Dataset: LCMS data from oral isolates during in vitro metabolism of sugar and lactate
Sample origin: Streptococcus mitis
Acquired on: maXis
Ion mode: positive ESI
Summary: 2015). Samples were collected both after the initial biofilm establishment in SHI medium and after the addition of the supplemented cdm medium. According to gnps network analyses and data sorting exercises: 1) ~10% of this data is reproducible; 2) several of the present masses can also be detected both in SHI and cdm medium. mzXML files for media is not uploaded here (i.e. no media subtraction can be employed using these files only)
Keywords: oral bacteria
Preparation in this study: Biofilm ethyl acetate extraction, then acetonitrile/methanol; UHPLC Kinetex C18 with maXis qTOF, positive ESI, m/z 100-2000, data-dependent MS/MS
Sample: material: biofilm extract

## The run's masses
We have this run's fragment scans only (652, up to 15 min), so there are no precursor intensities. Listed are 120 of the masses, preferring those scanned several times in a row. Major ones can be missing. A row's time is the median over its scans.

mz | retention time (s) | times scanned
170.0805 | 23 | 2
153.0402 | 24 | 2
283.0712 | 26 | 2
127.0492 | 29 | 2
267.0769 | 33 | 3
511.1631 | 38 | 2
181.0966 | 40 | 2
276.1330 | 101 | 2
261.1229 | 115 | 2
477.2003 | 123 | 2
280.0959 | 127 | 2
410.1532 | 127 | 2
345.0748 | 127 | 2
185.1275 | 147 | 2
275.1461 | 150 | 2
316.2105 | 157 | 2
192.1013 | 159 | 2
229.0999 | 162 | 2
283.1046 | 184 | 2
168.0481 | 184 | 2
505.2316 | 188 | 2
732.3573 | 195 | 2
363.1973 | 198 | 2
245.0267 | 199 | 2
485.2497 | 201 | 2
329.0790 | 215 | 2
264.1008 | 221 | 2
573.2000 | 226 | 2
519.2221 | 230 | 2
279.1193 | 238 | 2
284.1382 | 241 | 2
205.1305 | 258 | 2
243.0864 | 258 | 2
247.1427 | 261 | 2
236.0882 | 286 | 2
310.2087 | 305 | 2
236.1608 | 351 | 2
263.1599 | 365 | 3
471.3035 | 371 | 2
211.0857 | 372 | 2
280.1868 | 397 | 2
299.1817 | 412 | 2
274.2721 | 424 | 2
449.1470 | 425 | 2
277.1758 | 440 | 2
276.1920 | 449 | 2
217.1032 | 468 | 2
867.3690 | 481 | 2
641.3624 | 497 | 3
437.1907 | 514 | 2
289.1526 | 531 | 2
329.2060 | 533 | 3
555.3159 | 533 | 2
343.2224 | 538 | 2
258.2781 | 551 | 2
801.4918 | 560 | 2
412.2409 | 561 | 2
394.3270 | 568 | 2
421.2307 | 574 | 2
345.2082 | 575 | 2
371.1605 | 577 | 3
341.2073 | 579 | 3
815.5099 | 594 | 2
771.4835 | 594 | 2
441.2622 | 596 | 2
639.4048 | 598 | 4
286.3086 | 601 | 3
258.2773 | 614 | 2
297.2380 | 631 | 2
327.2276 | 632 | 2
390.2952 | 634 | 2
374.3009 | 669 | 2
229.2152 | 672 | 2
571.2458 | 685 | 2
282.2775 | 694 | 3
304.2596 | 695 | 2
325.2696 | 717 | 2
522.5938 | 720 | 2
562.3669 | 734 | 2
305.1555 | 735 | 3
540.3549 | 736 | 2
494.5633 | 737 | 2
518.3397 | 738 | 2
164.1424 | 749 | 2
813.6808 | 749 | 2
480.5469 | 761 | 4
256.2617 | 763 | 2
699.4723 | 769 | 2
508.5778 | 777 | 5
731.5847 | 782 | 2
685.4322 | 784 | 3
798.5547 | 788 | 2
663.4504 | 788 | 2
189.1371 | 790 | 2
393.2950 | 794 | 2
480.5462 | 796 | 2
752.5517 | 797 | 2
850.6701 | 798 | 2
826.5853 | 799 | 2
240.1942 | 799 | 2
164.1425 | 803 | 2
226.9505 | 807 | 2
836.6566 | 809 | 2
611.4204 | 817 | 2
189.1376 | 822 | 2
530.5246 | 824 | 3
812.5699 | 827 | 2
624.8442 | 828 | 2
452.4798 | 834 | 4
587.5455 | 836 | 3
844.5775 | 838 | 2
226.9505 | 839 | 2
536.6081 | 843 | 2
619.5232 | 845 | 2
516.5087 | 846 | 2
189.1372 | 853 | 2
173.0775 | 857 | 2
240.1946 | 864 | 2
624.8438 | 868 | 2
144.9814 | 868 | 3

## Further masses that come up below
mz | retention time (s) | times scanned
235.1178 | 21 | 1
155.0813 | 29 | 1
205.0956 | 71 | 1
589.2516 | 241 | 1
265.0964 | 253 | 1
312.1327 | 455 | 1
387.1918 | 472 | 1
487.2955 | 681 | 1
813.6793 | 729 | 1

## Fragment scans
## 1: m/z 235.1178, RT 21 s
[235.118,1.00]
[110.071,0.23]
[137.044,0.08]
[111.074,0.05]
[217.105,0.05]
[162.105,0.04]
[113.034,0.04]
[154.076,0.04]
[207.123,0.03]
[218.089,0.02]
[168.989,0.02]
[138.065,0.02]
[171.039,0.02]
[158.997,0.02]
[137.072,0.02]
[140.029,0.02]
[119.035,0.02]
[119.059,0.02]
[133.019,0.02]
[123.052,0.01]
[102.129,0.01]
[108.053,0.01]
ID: [M+H]+ of C11H14N4O2, probably Cyclo(his-pro), O=C1C(Cc2cnc[nH]2)N=C(O)C2CCCN12. A better scan would help confirm this.
Structure candidates for C11H14N4O2 [M+H]+, most likely first: 0.79 Cyclo(his-pro), O=C1C(Cc2cnc[nH]2)N=C(O)C2CCCN12 | 0.21 something else
Fragment ions: 110.071 C5H8N3+ histidine immonium | 113.034 C4H5N2O2+ (C7H10N2 lost) | 119.035 C5H3N4+ (C6H12O2 lost) | 119.059 C7H7N2+ (C4H8N2O2 lost) | 137.044 C5H5N4O+ (C6H10O lost) | 137.072 C7H9N2O+ (C4H6N2O lost) | 138.065 C6H8N3O+ (C5H7NO lost) | 207.123 C10H15N4O+ (CO lost) | 235.118 C11H15N4O2+ precursor

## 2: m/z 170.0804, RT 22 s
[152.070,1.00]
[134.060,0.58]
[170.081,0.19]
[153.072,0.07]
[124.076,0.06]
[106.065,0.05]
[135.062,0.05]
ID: C8H12NO3+; most likely C8H11NO3 as [M+H]+. No structure assigned.
Structure candidates for C8H11NO3 [M+H]+, most likely first: 0.15 pyridoxine, Cc1ncc(CO)c(CO)c1O | 0.85 something else
Fragment ions: 106.065 C7H8N+ (CH2O2 + H2O lost) | 124.076 C7H10NO+ (CH2O2 lost) | 134.060 C8H8NO+ (2 H2O lost) | 152.070 C8H10NO2+ (H2O lost) | 170.081 C8H12NO3+ precursor

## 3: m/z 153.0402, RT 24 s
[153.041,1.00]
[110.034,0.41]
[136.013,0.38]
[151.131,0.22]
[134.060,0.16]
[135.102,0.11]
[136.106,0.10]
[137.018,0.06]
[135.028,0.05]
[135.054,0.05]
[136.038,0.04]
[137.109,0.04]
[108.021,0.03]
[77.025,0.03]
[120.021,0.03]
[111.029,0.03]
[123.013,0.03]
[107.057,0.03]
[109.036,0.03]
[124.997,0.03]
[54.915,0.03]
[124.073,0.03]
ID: C5H5N4O2+; most likely C5H4N4O2 as [M+H]+. No structure assigned.
Structure candidates for C5H4N4O2 [M+H]+, most likely first: 0.36 Oxypurinol, O=c1nc2[nH][nH]cc-2c(=O)[nH]1 | 0.64 something else
Fragment ions: 108.021 C4H2N3O+ (CH3NO lost) | 110.034 C4H4N3O+ (HNCO lost) | 135.028 C5H3N4O+ (H2O lost) | 153.041 C5H5N4O2+ precursor

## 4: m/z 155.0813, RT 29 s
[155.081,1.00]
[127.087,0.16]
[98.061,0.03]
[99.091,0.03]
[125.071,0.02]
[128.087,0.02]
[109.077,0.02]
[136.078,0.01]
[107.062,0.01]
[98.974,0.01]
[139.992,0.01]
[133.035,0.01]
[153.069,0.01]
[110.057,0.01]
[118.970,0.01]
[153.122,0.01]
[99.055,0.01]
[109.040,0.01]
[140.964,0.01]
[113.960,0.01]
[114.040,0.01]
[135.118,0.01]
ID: [M+H]+ of C7H10N2O2; probably Cyclo-prolylglycine, O=C1NCC(=O)N2CCCC12 or a near isomer. Likely class: Carboxylic acids and derivatives.
Fragment ions: 98.061 C5H8NO+ (C2H3NO lost) | 99.055 C4H7N2O+ (C3H4O lost) | 99.091 C5H11N2+ (C2O2 lost) | 109.040 C5H5N2O+ (C2H6O lost) | 109.077 C6H9N2+ (CH2O2 lost) | 125.071 C6H9N2O+ (CH2O lost) | 127.087 C6H11N2O+ (CO lost) | 155.081 C7H11N2O2+ precursor

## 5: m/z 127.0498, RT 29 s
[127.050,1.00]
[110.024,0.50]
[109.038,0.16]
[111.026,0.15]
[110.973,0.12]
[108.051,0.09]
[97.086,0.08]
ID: C5H7N2O2+; most likely C5H6N2O2 as [M+H]+. No structure assigned.
Structure candidates for C5H6N2O2 [M+H]+, most likely first: 0.22 Thymine, Cc1cnc(O)nc1O | 0.14 6-methyl-1H-pyrimidine-2,4-dione, Cc1cc(=O)[nH]c(=O)[nH]1 | 0.03 2-amino-6-methyl-1,3-oxazin-4-one, Cc1cc(=O)nc(N)o1 | 0.61 something else
Fragment ions: 109.038 C5H5N2O+ (H2O lost) | 110.024 C5H4NO2+ (NH3 lost) | 127.050 C5H7N2O2+ precursor

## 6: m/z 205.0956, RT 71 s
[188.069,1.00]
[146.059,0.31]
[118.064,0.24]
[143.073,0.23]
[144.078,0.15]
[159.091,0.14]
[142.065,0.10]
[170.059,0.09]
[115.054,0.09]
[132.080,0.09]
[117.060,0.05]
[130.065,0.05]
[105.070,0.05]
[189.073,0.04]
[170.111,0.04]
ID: [M+H]+ of C11H12N2O2. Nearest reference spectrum Tryptophan, NC(Cc1c[nH]c2ccccc12)C(=O)O; the fit is partial, so an isomer is as likely.
Fragment ions: 115.054 C9H7+ (C2H6N2O2 lost) | 118.064 C8H8N+ (C3H5NO2 lost) | 130.065 C9H8N+ (C2H5NO2 lost) | 132.080 C9H10N+ (C2H3NO2 lost) | 142.065 C10H8N+ (CH5NO2 lost) | 146.059 C9H8NO+ (C2H5NO lost) | 159.091 C10H11N2+ (CH2O2 lost) | 170.059 C11H8NO+ (H2O + NH3 lost) | 188.069 C11H10NO2+ (NH3 lost)

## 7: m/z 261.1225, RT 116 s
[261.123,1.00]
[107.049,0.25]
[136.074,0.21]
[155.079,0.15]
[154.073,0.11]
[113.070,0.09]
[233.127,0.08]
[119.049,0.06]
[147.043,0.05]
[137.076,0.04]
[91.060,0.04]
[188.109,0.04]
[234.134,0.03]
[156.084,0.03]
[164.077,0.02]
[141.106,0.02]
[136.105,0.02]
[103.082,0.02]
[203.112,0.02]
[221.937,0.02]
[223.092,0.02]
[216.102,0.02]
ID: [M+H]+ of C14H16N2O3; probably cyclo(tyrosyl-prolyl), O=C1NC(Cc2ccc(O)cc2)C(=O)N2CCCC12 or a near isomer.
Fragment ions: 107.049 C7H7O+ (C7H10N2O2 lost) | 113.070 C5H9N2O+ (C9H8O2 lost) | 119.049 C8H7O+ (C6H10N2O2 lost) | 136.074 C8H10NO+ (C6H7NO2 lost) | 147.043 C9H7O2+ (C5H10N2O lost) | 188.109 C12H14NO+ (C2H3NO2 lost) | 216.102 C13H14NO2+ (CH3NO lost) | 233.127 C13H17N2O2+ (CO lost) | 261.123 C14H17N2O3+ precursor

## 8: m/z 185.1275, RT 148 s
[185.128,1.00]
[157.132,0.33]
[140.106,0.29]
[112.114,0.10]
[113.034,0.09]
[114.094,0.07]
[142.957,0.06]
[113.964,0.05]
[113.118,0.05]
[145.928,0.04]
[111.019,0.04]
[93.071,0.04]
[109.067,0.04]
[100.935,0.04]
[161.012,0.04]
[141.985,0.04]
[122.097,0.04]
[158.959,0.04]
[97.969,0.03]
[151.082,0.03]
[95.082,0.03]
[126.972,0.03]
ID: C9H17N2O2+; most likely C9H16N2O2 as [M+H]+. No structure assigned. A better scan would help confirm this.
Structure candidates for C9H16N2O2 [M+H]+, most likely first: 0.16 3-methyl-6-(2-methylpropyl)piperazine-2,5-dione, CC(C)CC1NC(=O)C(C)NC1=O | 0.04 3-[(2S)-Butan-2-yl]-6-methylpiperazine-2,5-dione, CCC(C)C1NC(=O)C(C)NC1=O | 0.80 something else
Fragment ions: 93.071 C7H9+ (C2H8N2O2 lost) | 112.114 C7H14N+ (C2H3NO2 lost) | 113.034 C4H5N2O2+ (C5H12 lost) | 122.097 C8H12N+ (CH5NO2 lost) | 140.106 C8H14NO+ (CH3NO lost) | 157.132 C8H17N2O+ (CO lost) | 185.128 C9H17N2O2+ precursor

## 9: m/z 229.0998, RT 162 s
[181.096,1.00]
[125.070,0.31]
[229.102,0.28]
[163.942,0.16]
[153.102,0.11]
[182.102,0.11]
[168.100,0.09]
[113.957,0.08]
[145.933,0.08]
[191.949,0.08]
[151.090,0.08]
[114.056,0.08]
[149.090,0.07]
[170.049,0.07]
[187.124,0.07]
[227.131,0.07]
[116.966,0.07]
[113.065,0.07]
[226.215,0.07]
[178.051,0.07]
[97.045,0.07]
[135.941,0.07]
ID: Tentatively cyclo(methionylpropyl), CSCCC1NC(=O)C2CCCN2C1=O or a related isomer (C10H16N2O2S, [M+H]+). A better scan would help confirm this.
Fragment ions: 114.056 C5H8NO2+ (C5H9NS lost) | 125.070 C6H9N2O+ (C4H8OS lost) | 153.102 C8H13N2O+ (C2H4OS lost) | 168.100 C9H14NO2+ (CH3NS lost) | 181.096 C9H13N2O2+ (CH4S lost) | 229.102 C10H17N2O2S+ precursor

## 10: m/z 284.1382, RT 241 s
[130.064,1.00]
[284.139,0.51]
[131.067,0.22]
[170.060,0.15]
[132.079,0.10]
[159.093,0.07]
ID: [M+H]+ of C16H17N3O2. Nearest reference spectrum cyclo(L-Trp-L-Pro), O=C1NC(Cc2c[nH]c3ccccc23)C(=O)N2CCCC12; the fit is partial, so an isomer is as likely.
Fragment ions: 130.064 C9H8N+ (C7H10N2O2 lost) | 132.079 C9H10N+ (C7H8N2O2 lost) | 159.093 C10H11N2+ (C6H7NO2 lost) | 170.060 C11H8NO+ (C5H10N2O lost) | 284.139 C16H18N3O2+ precursor

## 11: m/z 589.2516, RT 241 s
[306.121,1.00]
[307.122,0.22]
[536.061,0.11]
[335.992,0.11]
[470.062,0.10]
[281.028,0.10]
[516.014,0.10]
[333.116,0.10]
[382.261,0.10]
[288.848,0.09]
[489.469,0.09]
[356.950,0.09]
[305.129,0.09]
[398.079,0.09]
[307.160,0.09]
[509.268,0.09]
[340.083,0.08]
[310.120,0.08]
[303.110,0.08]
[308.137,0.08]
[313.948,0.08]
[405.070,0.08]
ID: Comes out with scan 10, and the two masses fit one molecule, C16H17N3O2, as [M+H]+ there and [2M+Na]+ here. Tentatively cyclo(L-Trp-L-Pro), O=C1NC(Cc2c[nH]c3ccccc23)C(=O)N2CCCC12 or a related isomer (C16H17N3O2, [2M+Na]+). Another ion of the same compound would help confirm this.
Fragment ions: 398.079 C25H13NNaO3+ (C7H21N5O lost)

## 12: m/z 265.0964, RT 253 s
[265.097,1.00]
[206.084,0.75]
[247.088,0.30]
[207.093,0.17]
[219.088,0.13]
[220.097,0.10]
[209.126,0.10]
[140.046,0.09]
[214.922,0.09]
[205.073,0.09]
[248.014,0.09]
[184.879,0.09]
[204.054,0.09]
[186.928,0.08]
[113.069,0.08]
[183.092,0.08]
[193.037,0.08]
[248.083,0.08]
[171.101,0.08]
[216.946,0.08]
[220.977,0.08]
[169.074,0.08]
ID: [M+H]+ of C16H12N2O2; best candidate, uncertain: Perlolyrine, OCc1ccc(-c2nccc3c2[nH]c2ccccc23)o1. A better scan would help confirm this.
Structure candidates for C16H12N2O2 [M+H]+, most likely first: 0.69 Perlolyrine, OCc1ccc(-c2nccc3c2[nH]c2ccccc23)o1 | 0.31 something else
Fragment ions: 169.074 C11H9N2+ (C5H4O2 lost) | 183.092 C12H11N2+ (C4H2O2 lost) | 205.073 C14H9N2+ (C2H4O2 lost) | 207.093 C14H11N2+ (C2H2O2 lost) | 247.088 C16H11N2O+ (H2O lost) | 265.097 C16H13N2O2+ precursor

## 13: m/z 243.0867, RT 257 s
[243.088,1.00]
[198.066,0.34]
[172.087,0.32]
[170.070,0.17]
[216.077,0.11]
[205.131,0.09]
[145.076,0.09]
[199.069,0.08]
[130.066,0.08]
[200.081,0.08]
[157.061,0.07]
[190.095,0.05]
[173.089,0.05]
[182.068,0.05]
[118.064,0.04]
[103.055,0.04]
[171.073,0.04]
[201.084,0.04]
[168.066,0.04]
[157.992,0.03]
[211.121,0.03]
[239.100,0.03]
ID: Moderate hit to lumichrome, O=c1[nH]c(=O)c2nc3cc(C)c(C)cc3nc2[nH]1; C12H10N4O2 as [M+H]+. The formula is firmer than the structure.
Fragment ions: 103.055 C8H7+ (C4H4N4O2 lost) | 118.064 C8H8N+ (C4H3N3O2 lost) | 130.066 C9H8N+ (C3H3N3O2 lost) | 145.076 C9H9N2+ (C3H2N2O2 lost) | 170.070 C10H8N3+ (C2H3NO2 lost) | 172.087 C10H10N3+ (C2HNO2 lost) | 198.066 C11H8N3O+ (CH3NO lost) | 200.081 C11H10N3O+ (HNCO lost) | 216.077 C11H10N3O2+ (HCN lost) | 243.088 C12H11N4O2+ precursor

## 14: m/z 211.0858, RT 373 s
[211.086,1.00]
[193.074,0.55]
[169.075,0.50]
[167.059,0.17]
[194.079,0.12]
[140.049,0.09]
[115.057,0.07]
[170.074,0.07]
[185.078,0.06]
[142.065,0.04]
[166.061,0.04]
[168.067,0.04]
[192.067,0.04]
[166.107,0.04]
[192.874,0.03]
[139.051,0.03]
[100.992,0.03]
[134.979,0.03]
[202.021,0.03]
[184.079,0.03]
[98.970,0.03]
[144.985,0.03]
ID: [M+H]+ of C13H10N2O, probably 1-acetyl beta carboline, CC(=O)c1nccc2c1[nH]c1ccccc12. Likely class: Harmala alkaloids.
Structure candidates for C13H10N2O [M+H]+, most likely first: 0.90 1-acetyl beta carboline, CC(=O)c1nccc2c1[nH]c1ccccc12 | 0.10 something else
Fragment ions: 140.049 C10H6N+ (C3H5NO lost) | 142.065 C10H8N+ (C3H3NO lost) | 167.059 C11H7N2+ (C2H4O lost) | 169.075 C11H9N2+ (C2H2O lost) | 193.074 C13H9N2+ (H2O lost) | 211.086 C13H11N2O+ precursor

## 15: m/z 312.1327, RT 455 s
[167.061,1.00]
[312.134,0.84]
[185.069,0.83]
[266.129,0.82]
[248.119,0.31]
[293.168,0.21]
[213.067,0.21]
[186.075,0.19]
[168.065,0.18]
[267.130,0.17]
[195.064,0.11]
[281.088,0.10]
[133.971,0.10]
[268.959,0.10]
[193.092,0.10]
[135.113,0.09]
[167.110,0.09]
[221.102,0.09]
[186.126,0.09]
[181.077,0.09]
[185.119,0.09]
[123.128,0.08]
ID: [M+H]+ of C17H17N3O3; best candidate, uncertain: CC(C)C(NC(=O)c1cc2c(cn1)[nH]c1ccccc12)C(=O)O.
Structure candidates for C17H17N3O3 [M+H]+, most likely first: 0.53 CC(C)C(NC(=O)c1cc2c(cn1)[nH]c1ccccc12)C(=O)O | 0.05 CC(C)C(NC(=O)c1nccc2c1[nH]c1ccccc12)C(=O)O (in silico) | 0.42 something else
Fragment ions: 167.061 C11H7N2+ (C6H11NO3 lost) | 181.077 C12H9N2+ (C5H9NO3 lost) | 185.069 C11H9N2O+ (C6H9NO2 lost) | 186.126 C13H16N+ (C4H2N2O3 lost) | 213.067 C12H9N2O2+ (C5H9NO lost) | 248.119 C16H14N3+ (CH2O2 + H2O lost) | 266.129 C16H16N3O+ (CH2O2 lost) | 312.134 C17H18N3O3+ precursor

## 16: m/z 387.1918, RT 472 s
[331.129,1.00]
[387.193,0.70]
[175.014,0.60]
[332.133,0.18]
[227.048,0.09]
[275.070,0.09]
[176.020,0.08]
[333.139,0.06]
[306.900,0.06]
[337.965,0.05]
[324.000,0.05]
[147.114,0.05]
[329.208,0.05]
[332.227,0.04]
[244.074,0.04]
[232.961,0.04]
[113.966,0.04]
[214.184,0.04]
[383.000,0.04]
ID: Tentatively C#CCCCCC(=O)NC(=O)CC(NC(=O)CCc1ccc(C)cc1)C(=O)O or a related isomer (C21H26N2O5, [M+H]+). A better scan would help confirm this.
Structure candidates for C21H26N2O5 [M+H]+, most likely first: 0.29 C#CCCCCC(=O)NC(=O)CC(NC(=O)CCc1ccc(C)cc1)C(=O)O | 0.71 something else
Fragment ions: 147.114 C6H15N2O2+ | 331.129 C17H19N2O5+ (C4H8 lost) | 387.193 C21H27N2O5+ precursor

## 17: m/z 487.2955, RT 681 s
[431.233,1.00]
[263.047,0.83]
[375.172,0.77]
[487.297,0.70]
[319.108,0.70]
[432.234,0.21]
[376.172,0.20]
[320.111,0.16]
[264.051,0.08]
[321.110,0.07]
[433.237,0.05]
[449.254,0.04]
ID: [M+H]+ of C29H43O4P; best candidate, uncertain: CC(C)(C)c1cc2c(c(C(C)(C)C)c1)OP(=O)(O)Oc1c(cc(C(C)(C)C)cc1C(C)(C)C)C2.
Structure candidates for C29H43O4P [M+H]+, most likely first: 0.56 CC(C)(C)c1cc2c(c(C(C)(C)C)c1)OP(=O)(O)Oc1c(cc(C(C)(C)C)cc1C(C)(C)C)C2 | 0.03 COP1(=O)Oc2c(cc(C(C)(C)C)cc2C(C)(C)C)-c2cc(C(C)(C)C)cc(C(C)(C)C)c2O1 | 0.03 CC(C)(C)c1cc(C(C)(C)C)c2cc1Cc1cc(c(C(C)(C)C)cc1C(C)(C)C)OP(=O)(O)O2 | 0.38 something else
Fragment ions: 319.108 C17H20O4P+ (C12H24 lost) | 375.172 C21H28O4P+ (C8H16 lost) | 431.233 C25H36O4P+ (C4H8 lost) | 487.297 C29H44O4P+ precursor

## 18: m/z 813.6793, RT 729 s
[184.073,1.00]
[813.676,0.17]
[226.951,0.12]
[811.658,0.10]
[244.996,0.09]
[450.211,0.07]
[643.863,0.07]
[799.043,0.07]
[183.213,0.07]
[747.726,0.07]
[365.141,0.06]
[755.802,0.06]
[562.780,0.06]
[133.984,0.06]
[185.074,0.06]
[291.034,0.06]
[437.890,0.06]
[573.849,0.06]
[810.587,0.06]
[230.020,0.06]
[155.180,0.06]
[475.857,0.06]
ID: A weak lead: SM 42:2;O2, C47H93N2O6P, [M+H]+. A better scan would help confirm this.
Fragment ions: 155.180 C11H23+ | 184.073 C5H15NO4P+ | 230.020 C8H9NO5P+ | 813.676 C47H94N2O6P+ precursor

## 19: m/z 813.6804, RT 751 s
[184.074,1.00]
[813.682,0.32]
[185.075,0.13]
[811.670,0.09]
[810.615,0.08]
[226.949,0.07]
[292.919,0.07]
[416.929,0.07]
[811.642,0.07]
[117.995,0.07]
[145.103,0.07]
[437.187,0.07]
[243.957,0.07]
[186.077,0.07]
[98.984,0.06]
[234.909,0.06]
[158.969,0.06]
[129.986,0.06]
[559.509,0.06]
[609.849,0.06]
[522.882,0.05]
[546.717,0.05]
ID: C47H94N2O6P+; most likely C47H93N2O6P as [M+H]+. No structure assigned. A better scan would help confirm this.
Fragment ions: 98.984 H4O4P+ | 813.682 C47H94N2O6P+ precursor

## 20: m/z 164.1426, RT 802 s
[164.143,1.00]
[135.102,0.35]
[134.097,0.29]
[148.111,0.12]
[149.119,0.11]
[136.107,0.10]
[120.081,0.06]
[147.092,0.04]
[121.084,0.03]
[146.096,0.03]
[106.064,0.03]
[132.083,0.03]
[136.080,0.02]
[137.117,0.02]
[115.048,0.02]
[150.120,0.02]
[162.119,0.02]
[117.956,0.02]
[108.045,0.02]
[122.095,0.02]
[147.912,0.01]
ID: C11H18N+; most likely C11H17N as [M+H]+. No structure assigned.
Fragment ions: 106.064 C7H8N+ (C4H10 lost) | 120.081 C8H10N+ (C3H8 lost) | 122.095 C8H12N+ (C3H6 lost) | 134.097 C9H12N+ (C2H6 lost) | 148.111 C10H14N+ (CH4 lost) | 164.143 C11H18N+ precursor

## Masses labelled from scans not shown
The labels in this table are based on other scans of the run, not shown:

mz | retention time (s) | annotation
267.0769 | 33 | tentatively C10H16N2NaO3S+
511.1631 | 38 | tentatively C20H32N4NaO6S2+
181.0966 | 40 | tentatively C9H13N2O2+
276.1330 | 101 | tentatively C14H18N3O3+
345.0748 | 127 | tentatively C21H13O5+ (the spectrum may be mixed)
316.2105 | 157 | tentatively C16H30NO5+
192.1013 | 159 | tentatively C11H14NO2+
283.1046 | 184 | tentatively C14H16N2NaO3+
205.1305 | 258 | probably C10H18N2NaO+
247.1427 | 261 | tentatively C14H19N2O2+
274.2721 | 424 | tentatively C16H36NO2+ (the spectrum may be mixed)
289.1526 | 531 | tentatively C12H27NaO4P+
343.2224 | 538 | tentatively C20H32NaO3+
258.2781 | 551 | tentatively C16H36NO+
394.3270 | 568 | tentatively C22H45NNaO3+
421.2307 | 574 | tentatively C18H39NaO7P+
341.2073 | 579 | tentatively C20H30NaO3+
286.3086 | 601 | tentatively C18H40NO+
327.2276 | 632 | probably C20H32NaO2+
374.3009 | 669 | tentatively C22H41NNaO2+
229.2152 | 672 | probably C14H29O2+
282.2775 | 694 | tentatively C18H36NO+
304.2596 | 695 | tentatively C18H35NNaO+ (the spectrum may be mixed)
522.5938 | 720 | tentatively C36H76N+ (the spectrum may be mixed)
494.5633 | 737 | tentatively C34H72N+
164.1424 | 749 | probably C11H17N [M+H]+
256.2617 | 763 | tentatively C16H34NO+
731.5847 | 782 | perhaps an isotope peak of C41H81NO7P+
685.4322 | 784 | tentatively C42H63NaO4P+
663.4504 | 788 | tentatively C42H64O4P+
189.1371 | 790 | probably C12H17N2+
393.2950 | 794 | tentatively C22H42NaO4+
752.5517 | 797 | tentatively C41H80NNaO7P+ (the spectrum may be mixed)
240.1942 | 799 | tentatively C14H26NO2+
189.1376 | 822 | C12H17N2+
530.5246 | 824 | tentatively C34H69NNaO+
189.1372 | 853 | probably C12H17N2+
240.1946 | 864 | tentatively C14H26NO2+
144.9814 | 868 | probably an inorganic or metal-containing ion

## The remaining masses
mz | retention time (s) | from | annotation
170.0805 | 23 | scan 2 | probably C8H11NO3 [M+H]+
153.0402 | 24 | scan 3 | probably C5H4N4O2 [M+H]+
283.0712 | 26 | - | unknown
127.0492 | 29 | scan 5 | probably C5H6N2O2 [M+H]+
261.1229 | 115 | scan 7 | likely cyclo(tyrosyl-prolyl) or an isomer, C14H16N2O3 [M+H]+
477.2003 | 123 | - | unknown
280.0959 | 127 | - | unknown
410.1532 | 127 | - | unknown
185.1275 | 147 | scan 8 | probably C9H16N2O2 [M+H]+
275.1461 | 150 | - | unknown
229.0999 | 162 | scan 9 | tentatively cyclo(methionylpropyl) or an isomer, C10H16N2O2S [M+H]+
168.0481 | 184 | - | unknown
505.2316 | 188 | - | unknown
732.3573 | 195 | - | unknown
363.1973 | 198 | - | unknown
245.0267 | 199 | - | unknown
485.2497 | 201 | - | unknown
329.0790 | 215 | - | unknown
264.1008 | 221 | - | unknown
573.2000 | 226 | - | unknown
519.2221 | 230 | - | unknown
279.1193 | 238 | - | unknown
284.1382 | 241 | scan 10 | tentatively cyclo(L-Trp-L-Pro) or an isomer, C16H17N3O2 [M+H]+
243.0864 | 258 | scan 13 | tentatively lumichrome or an isomer, C12H10N4O2 [M+H]+
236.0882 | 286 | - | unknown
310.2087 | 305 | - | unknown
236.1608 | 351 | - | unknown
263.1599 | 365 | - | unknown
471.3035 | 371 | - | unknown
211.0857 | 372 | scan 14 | likely 1-acetyl beta carboline, C13H10N2O [M+H]+
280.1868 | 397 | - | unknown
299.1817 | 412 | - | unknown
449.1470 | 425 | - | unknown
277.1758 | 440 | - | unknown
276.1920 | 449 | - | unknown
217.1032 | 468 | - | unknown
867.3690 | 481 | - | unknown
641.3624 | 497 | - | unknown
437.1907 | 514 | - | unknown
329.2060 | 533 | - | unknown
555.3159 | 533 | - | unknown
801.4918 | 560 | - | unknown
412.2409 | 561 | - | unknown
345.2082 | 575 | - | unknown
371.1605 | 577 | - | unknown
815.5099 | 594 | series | probably an ethoxylated polymer, one of a series 44.026 Da apart in neutral mass
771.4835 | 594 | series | probably an ethoxylated polymer, one of a series 44.026 Da apart in neutral mass
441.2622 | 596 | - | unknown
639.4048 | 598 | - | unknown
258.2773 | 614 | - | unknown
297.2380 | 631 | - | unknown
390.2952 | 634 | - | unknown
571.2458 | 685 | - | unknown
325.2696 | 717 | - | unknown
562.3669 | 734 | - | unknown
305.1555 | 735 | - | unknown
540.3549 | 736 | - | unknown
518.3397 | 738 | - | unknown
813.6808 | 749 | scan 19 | probably C47H93N2O6P [M+H]+
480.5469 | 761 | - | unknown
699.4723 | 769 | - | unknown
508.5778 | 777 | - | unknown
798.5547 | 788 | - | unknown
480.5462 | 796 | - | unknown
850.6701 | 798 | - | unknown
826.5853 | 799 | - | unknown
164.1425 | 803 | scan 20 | probably C11H17N [M+H]+
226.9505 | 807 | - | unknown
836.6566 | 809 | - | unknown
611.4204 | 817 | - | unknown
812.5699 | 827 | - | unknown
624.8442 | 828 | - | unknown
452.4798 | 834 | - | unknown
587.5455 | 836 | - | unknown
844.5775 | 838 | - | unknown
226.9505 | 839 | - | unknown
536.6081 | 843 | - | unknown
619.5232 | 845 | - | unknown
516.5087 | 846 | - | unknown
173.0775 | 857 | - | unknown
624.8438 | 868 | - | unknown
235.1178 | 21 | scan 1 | likely Cyclo(his-pro), C11H14N4O2 [M+H]+
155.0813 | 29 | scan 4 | likely Cyclo-prolylglycine or an isomer, C7H10N2O2 [M+H]+
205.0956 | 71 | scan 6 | tentatively Tryptophan or an isomer, C11H12N2O2 [M+H]+
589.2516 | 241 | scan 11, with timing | probably [2M+Na]+ of the molecule that gives 284.1382 (tentatively cyclo(L-Trp-L-Pro) or an isomer)
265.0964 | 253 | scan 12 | tentatively Perlolyrine, C16H12N2O2 [M+H]+
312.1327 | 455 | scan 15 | tentatively CC(C)C(NC(=O)c1cc2c(cn1)[nH]c1ccccc12)C(=O)O, C17H17N3O3 [M+H]+
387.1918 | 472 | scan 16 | tentatively C#CCCCCC(=O)NC(=O)CC(NC(=O)CCc1ccc(C)cc1)C(=O)O or an isomer, C21H26N2O5 [M+H]+
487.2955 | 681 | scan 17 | tentatively CC(C)(C)c1cc2c(c(C(C)(C)C)c1)OP(=O)(O)Oc1c(cc(C(C)(C)C)cc1C(C)(C)C)C2, C29H43O4P [M+H]+, usually a lab contaminant
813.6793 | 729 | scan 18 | tentatively SM 42:2;O2, C47H93N2O6P [M+H]+

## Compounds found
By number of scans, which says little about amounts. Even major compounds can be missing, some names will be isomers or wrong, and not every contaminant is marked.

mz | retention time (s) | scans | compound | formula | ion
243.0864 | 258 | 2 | tentatively lumichrome or an isomer | C12H10N4O2 | [M+H]+
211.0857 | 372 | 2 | likely 1-acetyl beta carboline | C13H10N2O | [M+H]+
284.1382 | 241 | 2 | tentatively cyclo(L-Trp-L-Pro) or an isomer | C16H17N3O2 | [M+H]+
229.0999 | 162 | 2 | tentatively cyclo(methionylpropyl) or an isomer | C10H16N2O2S | [M+H]+
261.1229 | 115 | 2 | likely cyclo(tyrosyl-prolyl) or an isomer | C14H16N2O3 | [M+H]+
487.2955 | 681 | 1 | tentatively CC(C)(C)c1cc2c(c(C(C)(C)C)c1)OP(=O)(O)Oc1c(cc(C(C)(C)C)cc1C(C)(C)C)C2, usually a lab contaminant | C29H43O4P | [M+H]+
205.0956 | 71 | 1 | tentatively Tryptophan or an isomer | C11H12N2O2 | [M+H]+
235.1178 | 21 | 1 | likely Cyclo(his-pro) | C11H14N4O2 | [M+H]+
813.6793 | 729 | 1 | tentatively SM 42:2;O2 | C47H93N2O6P | [M+H]+
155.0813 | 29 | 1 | likely Cyclo-prolylglycine or an isomer | C7H10N2O2 | [M+H]+
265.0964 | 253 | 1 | tentatively Perlolyrine | C16H12N2O2 | [M+H]+
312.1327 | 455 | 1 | tentatively CC(C)C(NC(=O)c1cc2c(cn1)[nH]c1ccccc12)C(=O)O | C17H17N3O3 | [M+H]+
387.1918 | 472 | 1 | tentatively C#CCCCCC(=O)NC(=O)CC(NC(=O)CCc1ccc(C)cc1)C(=O)O or an isomer | C21H26N2O5 | [M+H]+